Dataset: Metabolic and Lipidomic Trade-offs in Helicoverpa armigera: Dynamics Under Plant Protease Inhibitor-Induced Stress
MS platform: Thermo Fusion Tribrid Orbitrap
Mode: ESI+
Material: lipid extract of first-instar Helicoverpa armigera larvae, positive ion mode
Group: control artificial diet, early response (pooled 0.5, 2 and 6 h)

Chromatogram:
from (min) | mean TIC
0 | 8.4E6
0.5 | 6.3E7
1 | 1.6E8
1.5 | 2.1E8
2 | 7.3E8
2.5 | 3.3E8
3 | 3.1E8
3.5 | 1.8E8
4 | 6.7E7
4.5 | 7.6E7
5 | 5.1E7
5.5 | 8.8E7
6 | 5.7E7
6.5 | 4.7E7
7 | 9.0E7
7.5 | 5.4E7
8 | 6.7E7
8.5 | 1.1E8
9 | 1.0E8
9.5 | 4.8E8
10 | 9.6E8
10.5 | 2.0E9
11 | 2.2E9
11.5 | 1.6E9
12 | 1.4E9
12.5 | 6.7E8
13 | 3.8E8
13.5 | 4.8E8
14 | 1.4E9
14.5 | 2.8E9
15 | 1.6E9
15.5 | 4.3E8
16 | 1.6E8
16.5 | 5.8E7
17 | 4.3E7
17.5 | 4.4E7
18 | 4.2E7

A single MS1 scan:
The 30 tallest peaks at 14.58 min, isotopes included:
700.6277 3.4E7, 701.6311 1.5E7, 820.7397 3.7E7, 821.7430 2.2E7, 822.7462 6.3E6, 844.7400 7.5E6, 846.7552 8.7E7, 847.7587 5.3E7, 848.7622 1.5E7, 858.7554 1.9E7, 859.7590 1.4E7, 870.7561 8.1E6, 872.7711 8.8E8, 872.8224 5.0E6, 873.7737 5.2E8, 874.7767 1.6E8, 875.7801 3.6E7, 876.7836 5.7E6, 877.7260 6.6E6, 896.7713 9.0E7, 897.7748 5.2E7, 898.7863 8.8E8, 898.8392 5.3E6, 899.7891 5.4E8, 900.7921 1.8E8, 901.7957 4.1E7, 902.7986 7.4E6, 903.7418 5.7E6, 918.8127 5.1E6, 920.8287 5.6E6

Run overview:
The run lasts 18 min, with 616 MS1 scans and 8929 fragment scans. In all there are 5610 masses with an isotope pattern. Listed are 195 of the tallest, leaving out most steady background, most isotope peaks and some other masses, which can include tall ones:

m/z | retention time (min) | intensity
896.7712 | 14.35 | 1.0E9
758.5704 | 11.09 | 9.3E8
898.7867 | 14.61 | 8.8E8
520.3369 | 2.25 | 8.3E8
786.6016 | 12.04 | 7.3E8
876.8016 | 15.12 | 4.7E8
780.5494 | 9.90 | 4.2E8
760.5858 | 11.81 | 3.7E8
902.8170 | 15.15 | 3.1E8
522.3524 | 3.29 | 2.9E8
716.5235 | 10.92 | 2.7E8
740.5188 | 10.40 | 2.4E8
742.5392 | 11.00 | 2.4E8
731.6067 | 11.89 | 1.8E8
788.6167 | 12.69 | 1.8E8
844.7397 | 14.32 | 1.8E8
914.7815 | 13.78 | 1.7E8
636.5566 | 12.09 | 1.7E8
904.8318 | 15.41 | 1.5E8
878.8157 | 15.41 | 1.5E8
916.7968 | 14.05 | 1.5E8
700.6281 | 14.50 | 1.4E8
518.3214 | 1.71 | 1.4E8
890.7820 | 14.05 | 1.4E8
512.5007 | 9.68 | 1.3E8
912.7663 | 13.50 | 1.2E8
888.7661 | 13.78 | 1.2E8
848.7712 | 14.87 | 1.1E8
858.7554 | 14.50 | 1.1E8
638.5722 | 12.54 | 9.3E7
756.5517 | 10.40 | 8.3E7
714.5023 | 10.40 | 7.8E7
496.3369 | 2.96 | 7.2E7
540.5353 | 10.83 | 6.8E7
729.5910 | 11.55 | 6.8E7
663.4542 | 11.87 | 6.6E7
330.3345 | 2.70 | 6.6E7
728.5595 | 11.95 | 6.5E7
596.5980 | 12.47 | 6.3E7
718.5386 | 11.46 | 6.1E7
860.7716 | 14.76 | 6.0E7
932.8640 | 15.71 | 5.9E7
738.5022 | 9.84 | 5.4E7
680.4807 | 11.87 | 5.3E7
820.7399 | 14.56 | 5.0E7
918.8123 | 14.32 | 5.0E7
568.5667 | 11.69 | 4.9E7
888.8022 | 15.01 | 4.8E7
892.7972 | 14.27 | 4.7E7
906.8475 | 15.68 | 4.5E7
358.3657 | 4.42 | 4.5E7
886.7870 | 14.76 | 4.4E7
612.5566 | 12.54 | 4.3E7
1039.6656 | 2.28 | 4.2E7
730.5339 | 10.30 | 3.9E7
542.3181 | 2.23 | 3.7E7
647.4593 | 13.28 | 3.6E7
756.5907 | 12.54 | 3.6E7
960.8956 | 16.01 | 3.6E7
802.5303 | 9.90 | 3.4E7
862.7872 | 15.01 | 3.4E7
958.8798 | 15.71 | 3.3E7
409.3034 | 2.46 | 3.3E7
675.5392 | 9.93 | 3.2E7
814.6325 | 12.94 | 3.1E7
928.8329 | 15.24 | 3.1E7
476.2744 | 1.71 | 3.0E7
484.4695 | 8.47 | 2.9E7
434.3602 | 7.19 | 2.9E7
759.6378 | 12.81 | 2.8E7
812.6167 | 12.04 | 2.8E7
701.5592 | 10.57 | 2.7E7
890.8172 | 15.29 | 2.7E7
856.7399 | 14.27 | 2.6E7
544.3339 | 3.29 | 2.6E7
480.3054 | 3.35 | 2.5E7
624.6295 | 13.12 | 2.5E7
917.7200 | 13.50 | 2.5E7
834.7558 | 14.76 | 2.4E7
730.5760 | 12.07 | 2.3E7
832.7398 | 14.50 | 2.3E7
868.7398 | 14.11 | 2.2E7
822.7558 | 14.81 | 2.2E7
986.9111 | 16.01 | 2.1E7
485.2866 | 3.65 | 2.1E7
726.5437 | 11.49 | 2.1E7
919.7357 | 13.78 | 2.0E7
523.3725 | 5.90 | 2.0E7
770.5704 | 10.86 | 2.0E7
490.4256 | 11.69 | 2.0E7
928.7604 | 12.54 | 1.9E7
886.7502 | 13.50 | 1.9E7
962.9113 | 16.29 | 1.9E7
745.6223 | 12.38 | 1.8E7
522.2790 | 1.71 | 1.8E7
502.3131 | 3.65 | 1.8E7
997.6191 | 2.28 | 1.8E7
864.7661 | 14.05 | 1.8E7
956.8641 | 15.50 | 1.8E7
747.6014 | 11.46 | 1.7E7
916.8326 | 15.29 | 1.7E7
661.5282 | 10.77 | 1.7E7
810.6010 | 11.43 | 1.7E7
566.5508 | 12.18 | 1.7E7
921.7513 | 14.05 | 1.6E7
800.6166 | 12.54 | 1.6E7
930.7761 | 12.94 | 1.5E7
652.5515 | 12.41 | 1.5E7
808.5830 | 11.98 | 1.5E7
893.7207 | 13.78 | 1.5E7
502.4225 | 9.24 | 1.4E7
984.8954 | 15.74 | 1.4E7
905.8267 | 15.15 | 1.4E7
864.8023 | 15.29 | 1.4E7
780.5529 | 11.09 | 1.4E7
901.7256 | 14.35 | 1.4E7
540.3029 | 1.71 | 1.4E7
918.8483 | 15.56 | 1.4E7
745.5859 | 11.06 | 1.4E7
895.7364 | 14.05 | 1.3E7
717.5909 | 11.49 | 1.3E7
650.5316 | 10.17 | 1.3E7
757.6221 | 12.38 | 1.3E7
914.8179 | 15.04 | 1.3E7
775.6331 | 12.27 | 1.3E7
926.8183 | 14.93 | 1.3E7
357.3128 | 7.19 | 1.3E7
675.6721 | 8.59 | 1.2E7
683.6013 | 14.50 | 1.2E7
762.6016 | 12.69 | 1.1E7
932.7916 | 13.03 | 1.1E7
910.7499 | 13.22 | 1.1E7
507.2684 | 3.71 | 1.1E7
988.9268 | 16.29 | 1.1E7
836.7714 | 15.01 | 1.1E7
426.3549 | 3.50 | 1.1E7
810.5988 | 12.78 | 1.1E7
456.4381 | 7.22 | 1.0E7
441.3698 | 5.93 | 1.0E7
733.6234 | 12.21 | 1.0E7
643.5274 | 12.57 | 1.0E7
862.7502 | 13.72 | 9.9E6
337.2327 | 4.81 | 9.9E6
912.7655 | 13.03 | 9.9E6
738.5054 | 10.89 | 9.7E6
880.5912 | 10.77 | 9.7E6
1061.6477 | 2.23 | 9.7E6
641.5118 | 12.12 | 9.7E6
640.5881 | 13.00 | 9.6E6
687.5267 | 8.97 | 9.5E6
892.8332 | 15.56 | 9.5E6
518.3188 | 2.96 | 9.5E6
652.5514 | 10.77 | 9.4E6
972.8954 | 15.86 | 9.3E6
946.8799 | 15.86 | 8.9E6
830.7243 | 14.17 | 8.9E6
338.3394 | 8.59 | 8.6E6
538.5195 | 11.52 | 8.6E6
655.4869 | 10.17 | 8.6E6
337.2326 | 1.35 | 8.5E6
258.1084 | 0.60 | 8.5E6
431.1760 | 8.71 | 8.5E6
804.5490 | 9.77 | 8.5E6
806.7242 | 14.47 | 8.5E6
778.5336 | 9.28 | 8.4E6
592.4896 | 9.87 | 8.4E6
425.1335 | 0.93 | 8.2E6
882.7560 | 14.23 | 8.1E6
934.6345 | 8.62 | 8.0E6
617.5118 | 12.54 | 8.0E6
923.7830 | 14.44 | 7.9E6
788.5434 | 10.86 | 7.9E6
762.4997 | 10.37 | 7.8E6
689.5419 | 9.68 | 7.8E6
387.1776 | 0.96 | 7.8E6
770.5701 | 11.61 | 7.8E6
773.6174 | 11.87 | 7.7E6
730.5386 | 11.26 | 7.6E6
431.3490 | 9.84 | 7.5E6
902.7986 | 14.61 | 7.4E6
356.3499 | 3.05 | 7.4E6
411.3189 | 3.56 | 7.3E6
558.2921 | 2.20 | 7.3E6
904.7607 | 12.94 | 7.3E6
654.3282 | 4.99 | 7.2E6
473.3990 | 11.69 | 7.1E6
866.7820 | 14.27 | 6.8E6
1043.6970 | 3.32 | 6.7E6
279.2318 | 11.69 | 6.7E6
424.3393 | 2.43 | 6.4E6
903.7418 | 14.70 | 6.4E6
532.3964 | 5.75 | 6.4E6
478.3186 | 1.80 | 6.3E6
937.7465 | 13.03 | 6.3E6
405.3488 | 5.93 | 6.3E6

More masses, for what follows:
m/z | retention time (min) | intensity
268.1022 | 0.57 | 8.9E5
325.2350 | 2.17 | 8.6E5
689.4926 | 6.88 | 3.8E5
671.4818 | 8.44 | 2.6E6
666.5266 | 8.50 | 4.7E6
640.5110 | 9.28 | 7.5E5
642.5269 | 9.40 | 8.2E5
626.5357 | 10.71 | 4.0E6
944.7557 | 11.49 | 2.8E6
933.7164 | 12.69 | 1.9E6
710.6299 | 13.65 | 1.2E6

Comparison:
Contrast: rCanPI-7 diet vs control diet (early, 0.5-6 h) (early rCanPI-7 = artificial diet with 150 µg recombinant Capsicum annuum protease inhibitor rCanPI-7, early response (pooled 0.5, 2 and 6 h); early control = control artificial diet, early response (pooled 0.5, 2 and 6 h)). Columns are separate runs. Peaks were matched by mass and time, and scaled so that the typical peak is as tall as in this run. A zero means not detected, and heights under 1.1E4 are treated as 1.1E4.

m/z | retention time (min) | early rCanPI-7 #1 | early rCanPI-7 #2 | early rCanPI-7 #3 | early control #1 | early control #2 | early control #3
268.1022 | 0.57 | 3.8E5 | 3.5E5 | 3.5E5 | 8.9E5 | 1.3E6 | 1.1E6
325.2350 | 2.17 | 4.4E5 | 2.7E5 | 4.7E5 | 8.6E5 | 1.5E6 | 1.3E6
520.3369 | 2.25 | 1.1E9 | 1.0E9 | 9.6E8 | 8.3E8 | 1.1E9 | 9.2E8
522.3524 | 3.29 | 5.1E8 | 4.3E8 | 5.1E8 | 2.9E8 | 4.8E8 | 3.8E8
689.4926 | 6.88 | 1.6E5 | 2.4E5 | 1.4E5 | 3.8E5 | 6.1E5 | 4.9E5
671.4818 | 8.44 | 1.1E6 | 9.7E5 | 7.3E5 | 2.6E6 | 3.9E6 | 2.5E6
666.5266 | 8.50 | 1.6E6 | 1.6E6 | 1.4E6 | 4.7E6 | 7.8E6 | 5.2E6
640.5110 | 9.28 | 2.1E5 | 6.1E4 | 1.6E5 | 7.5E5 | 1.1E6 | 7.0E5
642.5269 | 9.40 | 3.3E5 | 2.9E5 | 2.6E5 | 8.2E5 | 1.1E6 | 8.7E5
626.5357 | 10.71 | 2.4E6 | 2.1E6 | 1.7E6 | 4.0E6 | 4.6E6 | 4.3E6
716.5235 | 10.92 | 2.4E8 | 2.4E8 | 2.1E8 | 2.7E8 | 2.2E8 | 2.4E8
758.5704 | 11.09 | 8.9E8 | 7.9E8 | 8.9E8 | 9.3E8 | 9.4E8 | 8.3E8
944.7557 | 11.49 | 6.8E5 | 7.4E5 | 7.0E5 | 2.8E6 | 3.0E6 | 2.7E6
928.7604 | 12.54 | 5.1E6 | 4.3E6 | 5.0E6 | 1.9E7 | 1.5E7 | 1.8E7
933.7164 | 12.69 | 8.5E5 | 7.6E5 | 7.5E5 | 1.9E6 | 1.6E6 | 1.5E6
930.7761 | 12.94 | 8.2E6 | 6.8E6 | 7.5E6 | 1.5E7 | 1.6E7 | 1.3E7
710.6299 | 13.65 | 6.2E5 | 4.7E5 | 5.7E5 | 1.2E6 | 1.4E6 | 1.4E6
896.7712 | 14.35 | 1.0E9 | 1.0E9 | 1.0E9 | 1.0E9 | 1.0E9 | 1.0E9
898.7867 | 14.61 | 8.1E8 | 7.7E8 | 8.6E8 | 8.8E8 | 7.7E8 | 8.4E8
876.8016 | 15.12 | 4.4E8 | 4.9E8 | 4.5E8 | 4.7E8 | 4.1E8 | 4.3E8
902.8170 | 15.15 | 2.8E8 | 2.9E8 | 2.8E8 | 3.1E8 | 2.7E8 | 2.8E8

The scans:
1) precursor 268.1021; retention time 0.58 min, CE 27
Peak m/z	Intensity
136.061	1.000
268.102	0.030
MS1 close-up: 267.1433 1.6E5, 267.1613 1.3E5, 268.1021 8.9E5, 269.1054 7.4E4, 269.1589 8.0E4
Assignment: [M+H]+ of C10H13N5O4, probably Adenosine, Nc1ncnc2c1ncn2C1OC(CO)C(O)C1O. (p = 0.81).
Candidates for C10H13N5O4 [M+H]+, with the chance of each: Adenosine, Nc1ncnc2c1ncn2C1OC(CO)C(O)C1O: 0.81 | something else: 0.19
Assigned peaks: 136.061 C5H6N5+ protonated adenine | 268.102 precursor

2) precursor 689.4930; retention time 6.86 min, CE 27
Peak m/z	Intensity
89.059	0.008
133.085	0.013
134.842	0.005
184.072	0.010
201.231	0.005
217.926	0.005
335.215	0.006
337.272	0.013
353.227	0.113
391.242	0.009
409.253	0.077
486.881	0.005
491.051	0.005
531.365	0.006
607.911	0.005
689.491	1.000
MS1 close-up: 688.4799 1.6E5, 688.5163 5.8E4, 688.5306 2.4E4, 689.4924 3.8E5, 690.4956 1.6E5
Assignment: Ion C39H70NaO8+, likely [M+Na]+ of C39H70O8; structure open. This scan alone may not settle the call. (p = 0.89).
Assigned peaks: 335.215 C18H32NaO4+ | 391.242 C21H36NaO5+ | 531.365 C30H52NaO6+ | 689.491 precursor

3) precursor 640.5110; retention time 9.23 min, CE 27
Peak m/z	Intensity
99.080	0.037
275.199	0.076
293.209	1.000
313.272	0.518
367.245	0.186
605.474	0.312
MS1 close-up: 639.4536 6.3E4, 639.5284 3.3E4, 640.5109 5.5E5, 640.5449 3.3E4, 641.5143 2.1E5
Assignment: Ion C37H70NO7+, likely [M+NH4]+ of C37H66O7; structure open. (p = 0.96). Class: Glycerolipids.
Assigned peaks: 275.199 C18H27O2+ | 293.209 C18H29O3+ | 313.272 C19H37O3+ | 367.245 C21H35O5+ | 605.474 C37H65O6+

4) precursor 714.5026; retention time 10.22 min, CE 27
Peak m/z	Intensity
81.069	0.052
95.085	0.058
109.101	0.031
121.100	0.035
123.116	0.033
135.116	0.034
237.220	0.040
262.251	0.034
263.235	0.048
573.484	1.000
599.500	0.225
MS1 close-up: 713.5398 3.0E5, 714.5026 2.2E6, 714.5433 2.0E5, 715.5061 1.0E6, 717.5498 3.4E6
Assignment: Level 3: PE 34:3 | C39H72NO8P | [M+H]+.
Assigned peaks: 81.069 C6H9+ | 95.085 C7H11+ | 237.220 C16H29O+ | 263.235 C18H31O+ | 573.484 C37H65O4+

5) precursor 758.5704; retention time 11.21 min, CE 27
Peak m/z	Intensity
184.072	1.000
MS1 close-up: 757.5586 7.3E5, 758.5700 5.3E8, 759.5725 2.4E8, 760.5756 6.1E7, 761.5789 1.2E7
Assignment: Lipid PC 34:2 (C42H80NO8P, [M+H]+); chains and positions are not fixed. (p = 0.99).
Assigned peaks: 184.072 C5H15NO4P+

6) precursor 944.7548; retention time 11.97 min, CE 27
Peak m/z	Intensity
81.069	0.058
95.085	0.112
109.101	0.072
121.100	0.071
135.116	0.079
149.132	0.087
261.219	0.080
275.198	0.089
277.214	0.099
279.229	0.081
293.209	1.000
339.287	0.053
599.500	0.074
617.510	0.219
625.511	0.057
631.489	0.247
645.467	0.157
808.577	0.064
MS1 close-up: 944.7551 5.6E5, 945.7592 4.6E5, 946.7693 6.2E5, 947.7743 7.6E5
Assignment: Ion C57H102NO9+, likely [M+NH4]+ of C57H98O9; structure open. (p = 0.77).
Assigned peaks: 81.069 C6H9+ | 95.085 C7H11+ | 109.101 C8H13+ | 121.100 C9H13+ | 135.116 C10H15+ | 149.132 C11H17+ | 261.219 C18H29O+ | 275.198 C18H27O2+ | 277.214 C18H29O2+ | 279.229 C18H31O2+ | 293.209 C18H29O3+ | 339.287 C21H39O3+ | 599.500 C39H67O4+ | 617.510 C39H69O5+ | 625.511 C41H69O4+ | 631.489 C39H67O6+ | 645.467 C39H65O7+

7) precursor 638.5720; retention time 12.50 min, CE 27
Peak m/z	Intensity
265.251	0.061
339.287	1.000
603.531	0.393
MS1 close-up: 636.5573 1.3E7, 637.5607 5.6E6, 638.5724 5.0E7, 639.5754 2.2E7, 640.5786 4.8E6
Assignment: Lipid: DG 18:1_18:1 (C39H72O5, [M+NH4]+).
Assigned peaks: 265.251 C18H33O+ | 339.287 C21H39O3+ | 603.531 C39H71O4+

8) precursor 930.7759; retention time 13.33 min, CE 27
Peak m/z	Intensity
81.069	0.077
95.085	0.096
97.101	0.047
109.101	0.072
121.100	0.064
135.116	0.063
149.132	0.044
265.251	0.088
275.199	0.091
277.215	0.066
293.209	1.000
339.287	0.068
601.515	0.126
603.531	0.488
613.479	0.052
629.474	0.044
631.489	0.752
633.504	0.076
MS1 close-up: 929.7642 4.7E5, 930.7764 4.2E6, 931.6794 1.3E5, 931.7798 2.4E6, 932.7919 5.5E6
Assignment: Level 3: C57H100O8 | [M+NH4]+ | TG 54:5;O2 or isomer.
Assigned peaks: 265.251 C18H33O+ | 293.209 C18H29O3+ | 339.287 C21H39O3+ | 601.515 C39H69O4+ | 603.531 C39H71O4+ | 613.479 C39H65O5+ | 631.489 C39H67O6+

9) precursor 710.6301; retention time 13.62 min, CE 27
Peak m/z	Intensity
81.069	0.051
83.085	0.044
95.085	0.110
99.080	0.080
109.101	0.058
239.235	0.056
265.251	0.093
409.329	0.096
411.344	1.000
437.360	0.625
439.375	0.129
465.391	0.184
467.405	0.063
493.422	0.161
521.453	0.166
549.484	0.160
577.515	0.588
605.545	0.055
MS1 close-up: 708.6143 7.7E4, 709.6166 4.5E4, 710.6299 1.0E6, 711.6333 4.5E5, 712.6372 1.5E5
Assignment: Lipid: TG 40:1 (C43H80O6, [M+NH4]+).
Assigned peaks: 81.069 C6H9+ | 83.085 C6H11+ | 95.085 C7H11+ | 99.080 C6H11O+ | 109.101 C8H13+ | 239.235 C16H31O+ | 265.251 C18H33O+ | 409.329 C25H45O4+ | 411.344 C25H47O4+ | 437.360 C27H49O4+ | 439.375 C27H51O4+ | 465.391 C29H53O4+ | 467.405 C29H55O4+ | 493.422 C31H57O4+ | 521.453 C33H61O4+ | 549.484 C35H65O4+ | 577.515 C37H69O4+ | 605.545 C39H73O4+

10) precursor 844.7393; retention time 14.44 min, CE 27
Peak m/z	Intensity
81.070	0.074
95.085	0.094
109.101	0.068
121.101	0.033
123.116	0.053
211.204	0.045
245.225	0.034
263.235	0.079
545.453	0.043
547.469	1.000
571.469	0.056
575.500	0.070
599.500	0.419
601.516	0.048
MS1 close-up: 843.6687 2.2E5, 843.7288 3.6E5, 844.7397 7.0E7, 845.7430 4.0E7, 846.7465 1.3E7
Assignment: [M+NH4]+ of TG 50:4, C53H94O6 (rule-based lipid annotation).
Assigned peaks: 81.070 C6H9+ | 95.085 C7H11+ | 109.101 C8H13+ | 123.116 C9H15+ | 211.204 C14H27O+ | 263.235 C18H31O+ | 545.453 C35H61O4+ | 547.469 C35H63O4+ | 571.469 C37H63O4+ | 575.500 C37H67O4+ | 599.500 C39H67O4+ | 601.516 C39H69O4+

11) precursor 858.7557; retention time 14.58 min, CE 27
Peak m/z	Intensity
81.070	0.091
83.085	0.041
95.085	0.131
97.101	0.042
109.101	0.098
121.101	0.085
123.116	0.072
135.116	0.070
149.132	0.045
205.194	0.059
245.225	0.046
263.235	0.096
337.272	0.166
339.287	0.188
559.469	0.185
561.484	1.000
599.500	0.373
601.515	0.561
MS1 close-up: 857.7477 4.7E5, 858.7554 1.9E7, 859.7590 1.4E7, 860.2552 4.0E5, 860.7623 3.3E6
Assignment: Level 3: TG 51:4 | C54H96O6 | [M+NH4]+.
Assigned peaks: 81.070 C6H9+ | 83.085 C6H11+ | 95.085 C7H11+ | 97.101 C7H13+ | 109.101 C8H13+ | 121.101 C9H13+ | 123.116 C9H15+ | 135.116 C10H15+ | 149.132 C11H17+ | 205.194 C15H25+ | 245.225 C18H29+ | 263.235 C18H31O+ | 337.272 C21H37O3+ | 339.287 C21H39O3+ | 559.469 C36H63O4+ | 561.484 C36H65O4+ | 599.500 C39H67O4+ | 601.515 C39H69O4+

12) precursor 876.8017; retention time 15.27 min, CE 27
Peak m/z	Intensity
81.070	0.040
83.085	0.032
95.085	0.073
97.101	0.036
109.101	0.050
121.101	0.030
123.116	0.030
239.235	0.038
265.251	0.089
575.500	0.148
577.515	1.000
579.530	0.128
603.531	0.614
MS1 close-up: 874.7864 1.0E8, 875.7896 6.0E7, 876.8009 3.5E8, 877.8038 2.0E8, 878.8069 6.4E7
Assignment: Lipid: TG 52:2 (C55H102O6, [M+NH4]+). Sum composition; the individual chains are not resolved.
Assigned peaks: 81.070 C6H9+ | 95.085 C7H11+ | 109.101 C8H13+ | 265.251 C18H33O+ | 575.500 C37H67O4+ | 577.515 C37H69O4+ | 579.530 C37H71O4+ | 603.531 C39H71O4+

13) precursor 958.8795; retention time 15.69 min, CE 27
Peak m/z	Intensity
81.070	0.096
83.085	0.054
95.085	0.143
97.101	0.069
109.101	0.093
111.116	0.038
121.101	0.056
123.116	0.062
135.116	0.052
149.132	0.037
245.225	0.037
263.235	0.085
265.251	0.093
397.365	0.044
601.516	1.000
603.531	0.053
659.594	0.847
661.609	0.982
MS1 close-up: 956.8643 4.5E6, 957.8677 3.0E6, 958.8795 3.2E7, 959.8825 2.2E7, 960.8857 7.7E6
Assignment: triacylglycerol; TG 58:3; C61H112O6; [M+NH4]+.
Assigned peaks: 81.070 C6H9+ | 83.085 C6H11+ | 95.085 C7H11+ | 97.101 C7H13+ | 109.101 C8H13+ | 121.101 C9H13+ | 123.116 C9H15+ | 135.116 C10H15+ | 263.235 C18H31O+ | 265.251 C18H33O+ | 397.365 C25H49O3+ | 601.516 C39H69O4+ | 603.531 C39H71O4+ | 659.594 C43H79O4+ | 661.609 C43H81O4+

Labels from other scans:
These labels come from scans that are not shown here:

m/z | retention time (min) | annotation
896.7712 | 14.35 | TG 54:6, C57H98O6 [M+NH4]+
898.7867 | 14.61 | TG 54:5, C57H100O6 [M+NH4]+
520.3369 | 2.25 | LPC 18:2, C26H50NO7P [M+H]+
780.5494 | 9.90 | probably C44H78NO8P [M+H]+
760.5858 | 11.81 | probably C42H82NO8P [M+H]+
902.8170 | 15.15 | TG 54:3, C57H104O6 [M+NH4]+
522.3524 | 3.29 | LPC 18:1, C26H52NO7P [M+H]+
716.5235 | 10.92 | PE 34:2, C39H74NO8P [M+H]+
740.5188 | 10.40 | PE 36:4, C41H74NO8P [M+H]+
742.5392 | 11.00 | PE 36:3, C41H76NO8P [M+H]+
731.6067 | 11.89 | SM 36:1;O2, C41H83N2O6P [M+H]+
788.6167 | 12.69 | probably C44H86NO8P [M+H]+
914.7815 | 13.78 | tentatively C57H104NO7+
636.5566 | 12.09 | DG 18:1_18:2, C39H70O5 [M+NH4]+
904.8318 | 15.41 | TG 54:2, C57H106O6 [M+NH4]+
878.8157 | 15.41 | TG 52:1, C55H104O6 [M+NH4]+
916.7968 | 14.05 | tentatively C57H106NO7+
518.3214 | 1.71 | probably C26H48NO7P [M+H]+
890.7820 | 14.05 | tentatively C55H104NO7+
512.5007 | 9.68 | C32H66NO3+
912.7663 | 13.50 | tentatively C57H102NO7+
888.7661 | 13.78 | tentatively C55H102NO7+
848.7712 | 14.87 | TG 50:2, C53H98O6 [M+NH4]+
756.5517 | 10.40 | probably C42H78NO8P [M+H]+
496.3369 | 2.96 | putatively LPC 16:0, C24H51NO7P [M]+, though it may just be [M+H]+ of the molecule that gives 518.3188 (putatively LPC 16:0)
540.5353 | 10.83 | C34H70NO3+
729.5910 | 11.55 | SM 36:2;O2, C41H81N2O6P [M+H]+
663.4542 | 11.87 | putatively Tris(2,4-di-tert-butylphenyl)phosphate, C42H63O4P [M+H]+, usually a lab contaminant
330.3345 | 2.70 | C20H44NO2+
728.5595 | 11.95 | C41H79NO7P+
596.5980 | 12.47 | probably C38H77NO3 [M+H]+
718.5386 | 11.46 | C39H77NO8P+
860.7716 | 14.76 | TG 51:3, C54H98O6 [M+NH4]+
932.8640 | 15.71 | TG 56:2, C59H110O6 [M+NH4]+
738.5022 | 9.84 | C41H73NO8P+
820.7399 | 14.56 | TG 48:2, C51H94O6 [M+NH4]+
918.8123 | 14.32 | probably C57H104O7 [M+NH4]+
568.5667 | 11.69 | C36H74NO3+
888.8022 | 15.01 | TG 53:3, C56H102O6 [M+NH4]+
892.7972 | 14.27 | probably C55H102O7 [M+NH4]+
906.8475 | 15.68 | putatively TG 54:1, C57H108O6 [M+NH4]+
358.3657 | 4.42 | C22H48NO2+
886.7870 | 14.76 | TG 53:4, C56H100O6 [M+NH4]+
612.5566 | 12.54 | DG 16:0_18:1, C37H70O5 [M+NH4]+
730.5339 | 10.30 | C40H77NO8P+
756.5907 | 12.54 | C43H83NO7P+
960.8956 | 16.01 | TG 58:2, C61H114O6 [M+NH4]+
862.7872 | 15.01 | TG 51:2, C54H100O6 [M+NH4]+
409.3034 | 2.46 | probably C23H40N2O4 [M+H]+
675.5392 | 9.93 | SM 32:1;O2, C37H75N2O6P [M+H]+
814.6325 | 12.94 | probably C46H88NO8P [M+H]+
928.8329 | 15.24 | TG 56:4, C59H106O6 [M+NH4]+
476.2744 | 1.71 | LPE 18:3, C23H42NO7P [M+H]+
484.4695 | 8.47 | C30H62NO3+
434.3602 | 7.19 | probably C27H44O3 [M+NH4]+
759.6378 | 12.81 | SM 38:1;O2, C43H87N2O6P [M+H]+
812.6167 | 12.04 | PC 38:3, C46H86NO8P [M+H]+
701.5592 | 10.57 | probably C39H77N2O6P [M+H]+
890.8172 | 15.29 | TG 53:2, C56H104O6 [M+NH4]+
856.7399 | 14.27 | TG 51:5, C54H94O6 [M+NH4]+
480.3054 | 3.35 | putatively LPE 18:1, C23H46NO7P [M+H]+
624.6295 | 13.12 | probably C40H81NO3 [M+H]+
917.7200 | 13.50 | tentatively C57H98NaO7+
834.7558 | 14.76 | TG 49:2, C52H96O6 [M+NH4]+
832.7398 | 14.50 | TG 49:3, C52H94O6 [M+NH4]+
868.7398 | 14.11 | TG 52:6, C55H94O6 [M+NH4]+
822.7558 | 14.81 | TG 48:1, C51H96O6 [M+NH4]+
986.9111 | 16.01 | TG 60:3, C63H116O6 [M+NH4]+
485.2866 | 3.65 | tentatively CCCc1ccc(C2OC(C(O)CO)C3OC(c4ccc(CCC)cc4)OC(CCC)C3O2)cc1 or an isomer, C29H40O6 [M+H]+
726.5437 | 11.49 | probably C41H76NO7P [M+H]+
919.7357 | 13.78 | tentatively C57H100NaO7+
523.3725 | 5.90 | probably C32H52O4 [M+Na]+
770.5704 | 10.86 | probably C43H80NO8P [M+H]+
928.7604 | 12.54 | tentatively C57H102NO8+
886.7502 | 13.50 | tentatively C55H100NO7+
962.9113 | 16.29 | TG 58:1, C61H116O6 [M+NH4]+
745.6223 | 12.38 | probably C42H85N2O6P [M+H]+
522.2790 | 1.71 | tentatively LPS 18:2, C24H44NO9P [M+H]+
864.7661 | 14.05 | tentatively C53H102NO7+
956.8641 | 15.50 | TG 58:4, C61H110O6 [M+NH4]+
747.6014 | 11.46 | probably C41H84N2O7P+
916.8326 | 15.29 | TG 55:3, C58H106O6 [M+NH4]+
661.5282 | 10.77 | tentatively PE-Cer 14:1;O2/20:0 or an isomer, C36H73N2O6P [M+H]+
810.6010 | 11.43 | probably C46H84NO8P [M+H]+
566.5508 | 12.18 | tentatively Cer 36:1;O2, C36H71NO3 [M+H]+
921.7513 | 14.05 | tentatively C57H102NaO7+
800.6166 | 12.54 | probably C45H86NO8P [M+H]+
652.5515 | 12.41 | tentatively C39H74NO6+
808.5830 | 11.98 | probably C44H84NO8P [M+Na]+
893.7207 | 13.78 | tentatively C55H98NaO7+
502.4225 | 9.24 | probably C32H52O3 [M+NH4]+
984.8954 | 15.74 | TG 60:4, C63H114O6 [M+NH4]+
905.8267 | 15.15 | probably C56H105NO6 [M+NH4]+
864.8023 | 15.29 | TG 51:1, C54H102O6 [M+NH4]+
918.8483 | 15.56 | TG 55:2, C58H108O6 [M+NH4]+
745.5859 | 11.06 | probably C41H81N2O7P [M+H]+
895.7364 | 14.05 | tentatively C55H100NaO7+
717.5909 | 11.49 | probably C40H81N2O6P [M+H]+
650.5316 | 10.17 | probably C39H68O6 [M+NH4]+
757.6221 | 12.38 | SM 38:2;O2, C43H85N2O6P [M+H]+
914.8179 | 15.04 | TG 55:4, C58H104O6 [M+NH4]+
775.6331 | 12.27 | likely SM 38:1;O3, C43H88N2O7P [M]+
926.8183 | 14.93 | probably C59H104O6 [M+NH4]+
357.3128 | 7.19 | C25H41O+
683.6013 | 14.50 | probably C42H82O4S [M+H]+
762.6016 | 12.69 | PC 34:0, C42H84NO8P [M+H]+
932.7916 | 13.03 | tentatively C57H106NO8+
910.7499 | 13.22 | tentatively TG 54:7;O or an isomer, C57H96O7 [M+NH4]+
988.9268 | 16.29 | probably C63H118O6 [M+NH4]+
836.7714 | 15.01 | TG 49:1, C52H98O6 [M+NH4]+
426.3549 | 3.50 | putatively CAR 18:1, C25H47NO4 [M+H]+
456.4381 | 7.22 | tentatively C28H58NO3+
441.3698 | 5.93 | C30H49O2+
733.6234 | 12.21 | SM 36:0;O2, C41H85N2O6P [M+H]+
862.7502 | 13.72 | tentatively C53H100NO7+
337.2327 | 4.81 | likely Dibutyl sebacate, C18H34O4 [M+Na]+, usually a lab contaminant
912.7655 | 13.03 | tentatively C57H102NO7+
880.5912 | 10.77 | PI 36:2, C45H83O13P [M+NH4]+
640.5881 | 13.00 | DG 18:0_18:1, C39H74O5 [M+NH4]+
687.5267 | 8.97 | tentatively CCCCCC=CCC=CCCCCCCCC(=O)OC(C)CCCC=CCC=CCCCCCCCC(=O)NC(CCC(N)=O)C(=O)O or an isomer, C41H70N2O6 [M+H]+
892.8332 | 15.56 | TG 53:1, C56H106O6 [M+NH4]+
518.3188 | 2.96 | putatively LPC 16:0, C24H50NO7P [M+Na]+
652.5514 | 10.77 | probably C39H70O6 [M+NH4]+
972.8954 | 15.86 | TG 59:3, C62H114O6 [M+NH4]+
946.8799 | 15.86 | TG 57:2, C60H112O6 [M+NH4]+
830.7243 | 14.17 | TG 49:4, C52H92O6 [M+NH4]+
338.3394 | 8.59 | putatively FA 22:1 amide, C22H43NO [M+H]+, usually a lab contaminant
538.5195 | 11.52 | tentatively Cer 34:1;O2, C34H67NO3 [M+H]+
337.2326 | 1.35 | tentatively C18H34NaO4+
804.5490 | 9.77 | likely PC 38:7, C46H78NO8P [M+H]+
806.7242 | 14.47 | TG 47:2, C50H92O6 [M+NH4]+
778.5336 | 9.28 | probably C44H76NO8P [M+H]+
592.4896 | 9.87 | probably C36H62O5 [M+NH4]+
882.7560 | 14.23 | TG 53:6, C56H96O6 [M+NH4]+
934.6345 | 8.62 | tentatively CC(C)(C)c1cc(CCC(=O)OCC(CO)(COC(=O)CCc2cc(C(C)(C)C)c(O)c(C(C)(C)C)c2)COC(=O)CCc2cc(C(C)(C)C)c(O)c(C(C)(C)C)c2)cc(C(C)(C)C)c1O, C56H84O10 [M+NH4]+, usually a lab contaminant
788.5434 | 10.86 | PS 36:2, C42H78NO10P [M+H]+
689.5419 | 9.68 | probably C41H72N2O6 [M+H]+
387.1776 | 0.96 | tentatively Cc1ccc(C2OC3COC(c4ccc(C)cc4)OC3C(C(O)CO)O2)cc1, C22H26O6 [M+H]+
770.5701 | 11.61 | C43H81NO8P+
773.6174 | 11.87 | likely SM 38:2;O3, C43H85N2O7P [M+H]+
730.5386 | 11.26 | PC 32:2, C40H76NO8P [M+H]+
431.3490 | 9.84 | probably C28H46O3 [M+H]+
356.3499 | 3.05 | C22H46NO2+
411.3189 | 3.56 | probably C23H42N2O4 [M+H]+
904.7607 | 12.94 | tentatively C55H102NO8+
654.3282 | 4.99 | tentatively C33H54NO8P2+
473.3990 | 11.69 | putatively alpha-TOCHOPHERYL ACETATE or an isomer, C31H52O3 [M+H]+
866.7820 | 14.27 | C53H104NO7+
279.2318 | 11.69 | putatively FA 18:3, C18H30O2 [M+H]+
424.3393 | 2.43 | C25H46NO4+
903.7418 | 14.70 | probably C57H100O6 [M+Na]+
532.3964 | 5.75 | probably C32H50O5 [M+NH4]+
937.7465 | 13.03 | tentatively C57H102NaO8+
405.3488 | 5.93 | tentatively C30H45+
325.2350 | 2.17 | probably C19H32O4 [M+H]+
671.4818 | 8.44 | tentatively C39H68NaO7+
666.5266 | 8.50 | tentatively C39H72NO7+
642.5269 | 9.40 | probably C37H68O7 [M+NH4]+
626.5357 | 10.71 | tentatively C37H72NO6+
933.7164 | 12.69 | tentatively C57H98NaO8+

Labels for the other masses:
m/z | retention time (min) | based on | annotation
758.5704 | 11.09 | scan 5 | PC 34:2, C42H80NO8P [M+H]+
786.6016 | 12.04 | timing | probably [M+H]+ of the molecule that gives 808.5830 (C44H84NO8P)
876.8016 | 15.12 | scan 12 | TG 52:2, C55H102O6 [M+NH4]+
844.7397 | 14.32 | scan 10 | TG 50:4, C53H94O6 [M+NH4]+
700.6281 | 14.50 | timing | probably [M+NH4]+ of the molecule that gives 683.6013 (C42H82O4S)
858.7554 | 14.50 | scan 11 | TG 51:4, C54H96O6 [M+NH4]+
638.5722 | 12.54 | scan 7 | DG 18:1_18:1, C39H72O5 [M+NH4]+
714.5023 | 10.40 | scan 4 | PE 34:3, C39H72NO8P [M+H]+
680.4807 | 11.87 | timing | probably [M+NH4]+ of the molecule that gives 663.4542 (putatively Tris(2,4-di-tert-butylphenyl)phosphate), usually a lab contaminant
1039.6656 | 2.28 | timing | probably [2M+H]+ of the molecule that gives 520.3369 (LPC 18:2)
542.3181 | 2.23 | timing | probably [M+Na]+ of the molecule that gives 520.3369 (LPC 18:2)
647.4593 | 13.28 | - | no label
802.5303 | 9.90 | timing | probably [M+Na]+ of the molecule that gives 780.5494 (C44H78NO8P)
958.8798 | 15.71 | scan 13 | TG 58:3, C61H112O6 [M+NH4]+
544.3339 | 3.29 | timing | probably [M+Na]+ of the molecule that gives 522.3524 (LPC 18:1)
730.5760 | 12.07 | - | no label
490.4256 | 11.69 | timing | probably [M+NH4]+ of the molecule that gives 473.3990 (putatively alpha-TOCHOPHERYL ACETATE or an isomer)
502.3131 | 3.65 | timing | probably [M+NH4]+ of the molecule that gives 485.2866 (C29H40O6)
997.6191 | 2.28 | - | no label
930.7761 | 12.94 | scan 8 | tentatively TG 54:5;O2 or an isomer, C57H100O8 [M+NH4]+
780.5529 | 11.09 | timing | probably [M+Na]+ of the molecule that gives 758.5704 (PC 34:2)
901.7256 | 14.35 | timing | probably [M+Na]+ of the molecule that gives 896.7712 (TG 54:6)
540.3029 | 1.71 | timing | probably [M+Na]+ of the molecule that gives 518.3214 (C26H48NO7P)
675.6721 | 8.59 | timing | probably [2M+H]+ of the molecule that gives 338.3394 (putatively FA 22:1 amide), usually a lab contaminant
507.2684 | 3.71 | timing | probably [M+Na]+ of the molecule that gives 485.2866 (C29H40O6)
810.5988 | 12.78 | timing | probably [M+Na]+ of the molecule that gives 788.6167 (C44H86NO8P)
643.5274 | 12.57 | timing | probably [M+Na]+ of the molecule that gives 638.5722 (DG 18:1_18:1)
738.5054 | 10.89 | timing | probably [M+Na]+ of the molecule that gives 716.5235 (PE 34:2)
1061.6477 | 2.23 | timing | probably [2M+Na]+ of the molecule that gives 520.3369 (LPC 18:2)
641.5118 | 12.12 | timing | probably [M+Na]+ of the molecule that gives 636.5566 (DG 18:1_18:2)
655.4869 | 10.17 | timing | probably [M+Na]+ of the molecule that gives 650.5316 (C39H68O6)
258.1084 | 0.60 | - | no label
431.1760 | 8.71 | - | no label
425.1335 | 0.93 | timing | probably [M+K]+ of the molecule that gives 387.1776 (C22H26O6)
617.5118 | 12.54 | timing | probably [M+Na]+ of the molecule that gives 612.5566 (DG 16:0_18:1)
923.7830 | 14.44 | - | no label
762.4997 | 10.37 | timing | probably [M+Na]+ of the molecule that gives 740.5188 (PE 36:4)
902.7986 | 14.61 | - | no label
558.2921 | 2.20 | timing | probably [M+K]+ of the molecule that gives 520.3369 (LPC 18:2)
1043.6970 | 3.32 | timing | probably [2M+H]+ of the molecule that gives 522.3524 (LPC 18:1)
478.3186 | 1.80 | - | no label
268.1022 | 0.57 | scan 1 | likely Adenosine, C10H13N5O4 [M+H]+
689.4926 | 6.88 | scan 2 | probably C39H70O8 [M+Na]+
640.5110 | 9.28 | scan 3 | probably C37H66O7 [M+NH4]+
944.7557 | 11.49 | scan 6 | probably C57H98O9 [M+NH4]+
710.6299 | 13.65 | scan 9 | TG 40:1, C43H80O6 [M+NH4]+

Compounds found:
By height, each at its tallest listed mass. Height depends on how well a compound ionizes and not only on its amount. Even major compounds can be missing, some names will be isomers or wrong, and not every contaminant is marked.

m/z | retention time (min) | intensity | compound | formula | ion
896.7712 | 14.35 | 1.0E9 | TG 54:6 | C57H98O6 | [M+NH4]+
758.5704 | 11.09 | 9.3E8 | PC 34:2 | C42H80NO8P | [M+H]+
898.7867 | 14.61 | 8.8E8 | TG 54:5 | C57H100O6 | [M+NH4]+
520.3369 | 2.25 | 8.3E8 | LPC 18:2 | C26H50NO7P | [M+H]+
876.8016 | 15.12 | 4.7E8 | TG 52:2 | C55H102O6 | [M+NH4]+
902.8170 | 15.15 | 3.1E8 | TG 54:3 | C57H104O6 | [M+NH4]+
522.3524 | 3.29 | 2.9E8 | LPC 18:1 | C26H52NO7P | [M+H]+
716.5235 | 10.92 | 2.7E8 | PE 34:2 | C39H74NO8P | [M+H]+
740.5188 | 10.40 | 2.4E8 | PE 36:4 | C41H74NO8P | [M+H]+
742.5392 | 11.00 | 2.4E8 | PE 36:3 | C41H76NO8P | [M+H]+
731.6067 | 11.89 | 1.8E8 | SM 36:1;O2 | C41H83N2O6P | [M+H]+
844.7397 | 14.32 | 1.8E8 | TG 50:4 | C53H94O6 | [M+NH4]+
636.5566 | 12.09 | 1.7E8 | DG 18:1_18:2 | C39H70O5 | [M+NH4]+
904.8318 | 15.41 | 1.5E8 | TG 54:2 | C57H106O6 | [M+NH4]+
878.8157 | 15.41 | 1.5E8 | TG 52:1 | C55H104O6 | [M+NH4]+
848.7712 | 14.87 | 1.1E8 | TG 50:2 | C53H98O6 | [M+NH4]+
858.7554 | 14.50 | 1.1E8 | TG 51:4 | C54H96O6 | [M+NH4]+
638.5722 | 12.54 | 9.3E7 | DG 18:1_18:1 | C39H72O5 | [M+NH4]+
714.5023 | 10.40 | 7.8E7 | PE 34:3 | C39H72NO8P | [M+H]+
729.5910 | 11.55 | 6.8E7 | SM 36:2;O2 | C41H81N2O6P | [M+H]+
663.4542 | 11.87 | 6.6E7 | putatively Tris(2,4-di-tert-butylphenyl)phosphate, usually a lab contaminant | C42H63O4P | [M+H]+
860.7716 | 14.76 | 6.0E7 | TG 51:3 | C54H98O6 | [M+NH4]+
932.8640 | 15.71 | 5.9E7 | TG 56:2 | C59H110O6 | [M+NH4]+
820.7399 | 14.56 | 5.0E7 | TG 48:2 | C51H94O6 | [M+NH4]+
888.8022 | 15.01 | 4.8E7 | TG 53:3 | C56H102O6 | [M+NH4]+
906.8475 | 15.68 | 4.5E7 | putatively TG 54:1 | C57H108O6 | [M+NH4]+
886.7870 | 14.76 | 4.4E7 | TG 53:4 | C56H100O6 | [M+NH4]+
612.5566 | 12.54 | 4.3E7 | DG 16:0_18:1 | C37H70O5 | [M+NH4]+
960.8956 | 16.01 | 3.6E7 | TG 58:2 | C61H114O6 | [M+NH4]+
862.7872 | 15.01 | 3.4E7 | TG 51:2 | C54H100O6 | [M+NH4]+
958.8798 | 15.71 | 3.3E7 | TG 58:3 | C61H112O6 | [M+NH4]+
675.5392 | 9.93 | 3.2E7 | SM 32:1;O2 | C37H75N2O6P | [M+H]+
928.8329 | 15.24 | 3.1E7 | TG 56:4 | C59H106O6 | [M+NH4]+
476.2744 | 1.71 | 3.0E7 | LPE 18:3 | C23H42NO7P | [M+H]+
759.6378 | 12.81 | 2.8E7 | SM 38:1;O2 | C43H87N2O6P | [M+H]+
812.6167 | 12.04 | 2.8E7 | PC 38:3 | C46H86NO8P | [M+H]+
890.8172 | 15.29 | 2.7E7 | TG 53:2 | C56H104O6 | [M+NH4]+
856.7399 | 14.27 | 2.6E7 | TG 51:5 | C54H94O6 | [M+NH4]+
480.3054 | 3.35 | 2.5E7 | putatively LPE 18:1 | C23H46NO7P | [M+H]+
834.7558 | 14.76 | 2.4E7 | TG 49:2 | C52H96O6 | [M+NH4]+
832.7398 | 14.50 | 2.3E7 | TG 49:3 | C52H94O6 | [M+NH4]+
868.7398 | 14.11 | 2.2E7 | TG 52:6 | C55H94O6 | [M+NH4]+
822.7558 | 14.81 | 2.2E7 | TG 48:1 | C51H96O6 | [M+NH4]+
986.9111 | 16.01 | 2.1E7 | TG 60:3 | C63H116O6 | [M+NH4]+

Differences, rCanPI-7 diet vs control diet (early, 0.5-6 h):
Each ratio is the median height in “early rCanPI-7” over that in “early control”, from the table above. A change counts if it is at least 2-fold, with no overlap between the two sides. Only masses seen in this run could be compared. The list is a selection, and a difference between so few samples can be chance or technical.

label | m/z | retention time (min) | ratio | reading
LPC 18:1, C26H52NO7P [M+H]+ | 522.3524 | 3.29 | 1.3 | not clearly different
LPC 18:2, C26H50NO7P [M+H]+ | 520.3369 | 2.25 | 1.1 | not clearly different
TG 52:2, C55H102O6 [M+NH4]+ | 876.8016 | 15.12 | 1 | not clearly different
TG 54:6, C57H98O6 [M+NH4]+ | 896.7712 | 14.35 | 1 | not clearly different
TG 54:3, C57H104O6 [M+NH4]+ | 902.8170 | 15.15 | 1 | not clearly different
PE 34:2, C39H74NO8P [M+H]+ | 716.5235 | 10.92 | 1 | not clearly different
TG 54:5, C57H100O6 [M+NH4]+ | 898.7867 | 14.61 | 0.96 | not clearly different
PC 34:2, C42H80NO8P [M+H]+ | 758.5704 | 11.09 | 0.96 | not clearly different
tentatively TG 54:5;O2 or an isomer, C57H100O8 [M+NH4]+ | 930.7761 | 12.94 | 0.5 | less in early rCanPI-7
tentatively C37H72NO6+ | 626.5357 | 10.71 | 0.49 | less in early rCanPI-7
tentatively C57H98NaO8+ | 933.7164 | 12.69 | 0.47 | less in early rCanPI-7
TG 40:1, C43H80O6 [M+NH4]+ | 710.6299 | 13.65 | 0.41 | less in early rCanPI-7
tentatively C39H68NaO7+ | 671.4818 | 8.44 | 0.37 | less in early rCanPI-7
probably C19H32O4 [M+H]+ | 325.2350 | 2.17 | 0.34 | less in early rCanPI-7
probably C37H68O7 [M+NH4]+ | 642.5269 | 9.40 | 0.33 | less in early rCanPI-7
probably C39H70O8 [M+Na]+ | 689.4926 | 6.88 | 0.33 | less in early rCanPI-7
likely Adenosine, C10H13N5O4 [M+H]+ | 268.1022 | 0.57 | 0.32 | less in early rCanPI-7
tentatively C39H72NO7+ | 666.5266 | 8.50 | 0.31 | less in early rCanPI-7
tentatively C57H102NO8+ | 928.7604 | 12.54 | 0.28 | less in early rCanPI-7
probably C57H98O9 [M+NH4]+ | 944.7557 | 11.49 | 0.25 | less in early rCanPI-7
probably C37H66O7 [M+NH4]+ | 640.5110 | 9.28 | 0.21 | less in early rCanPI-7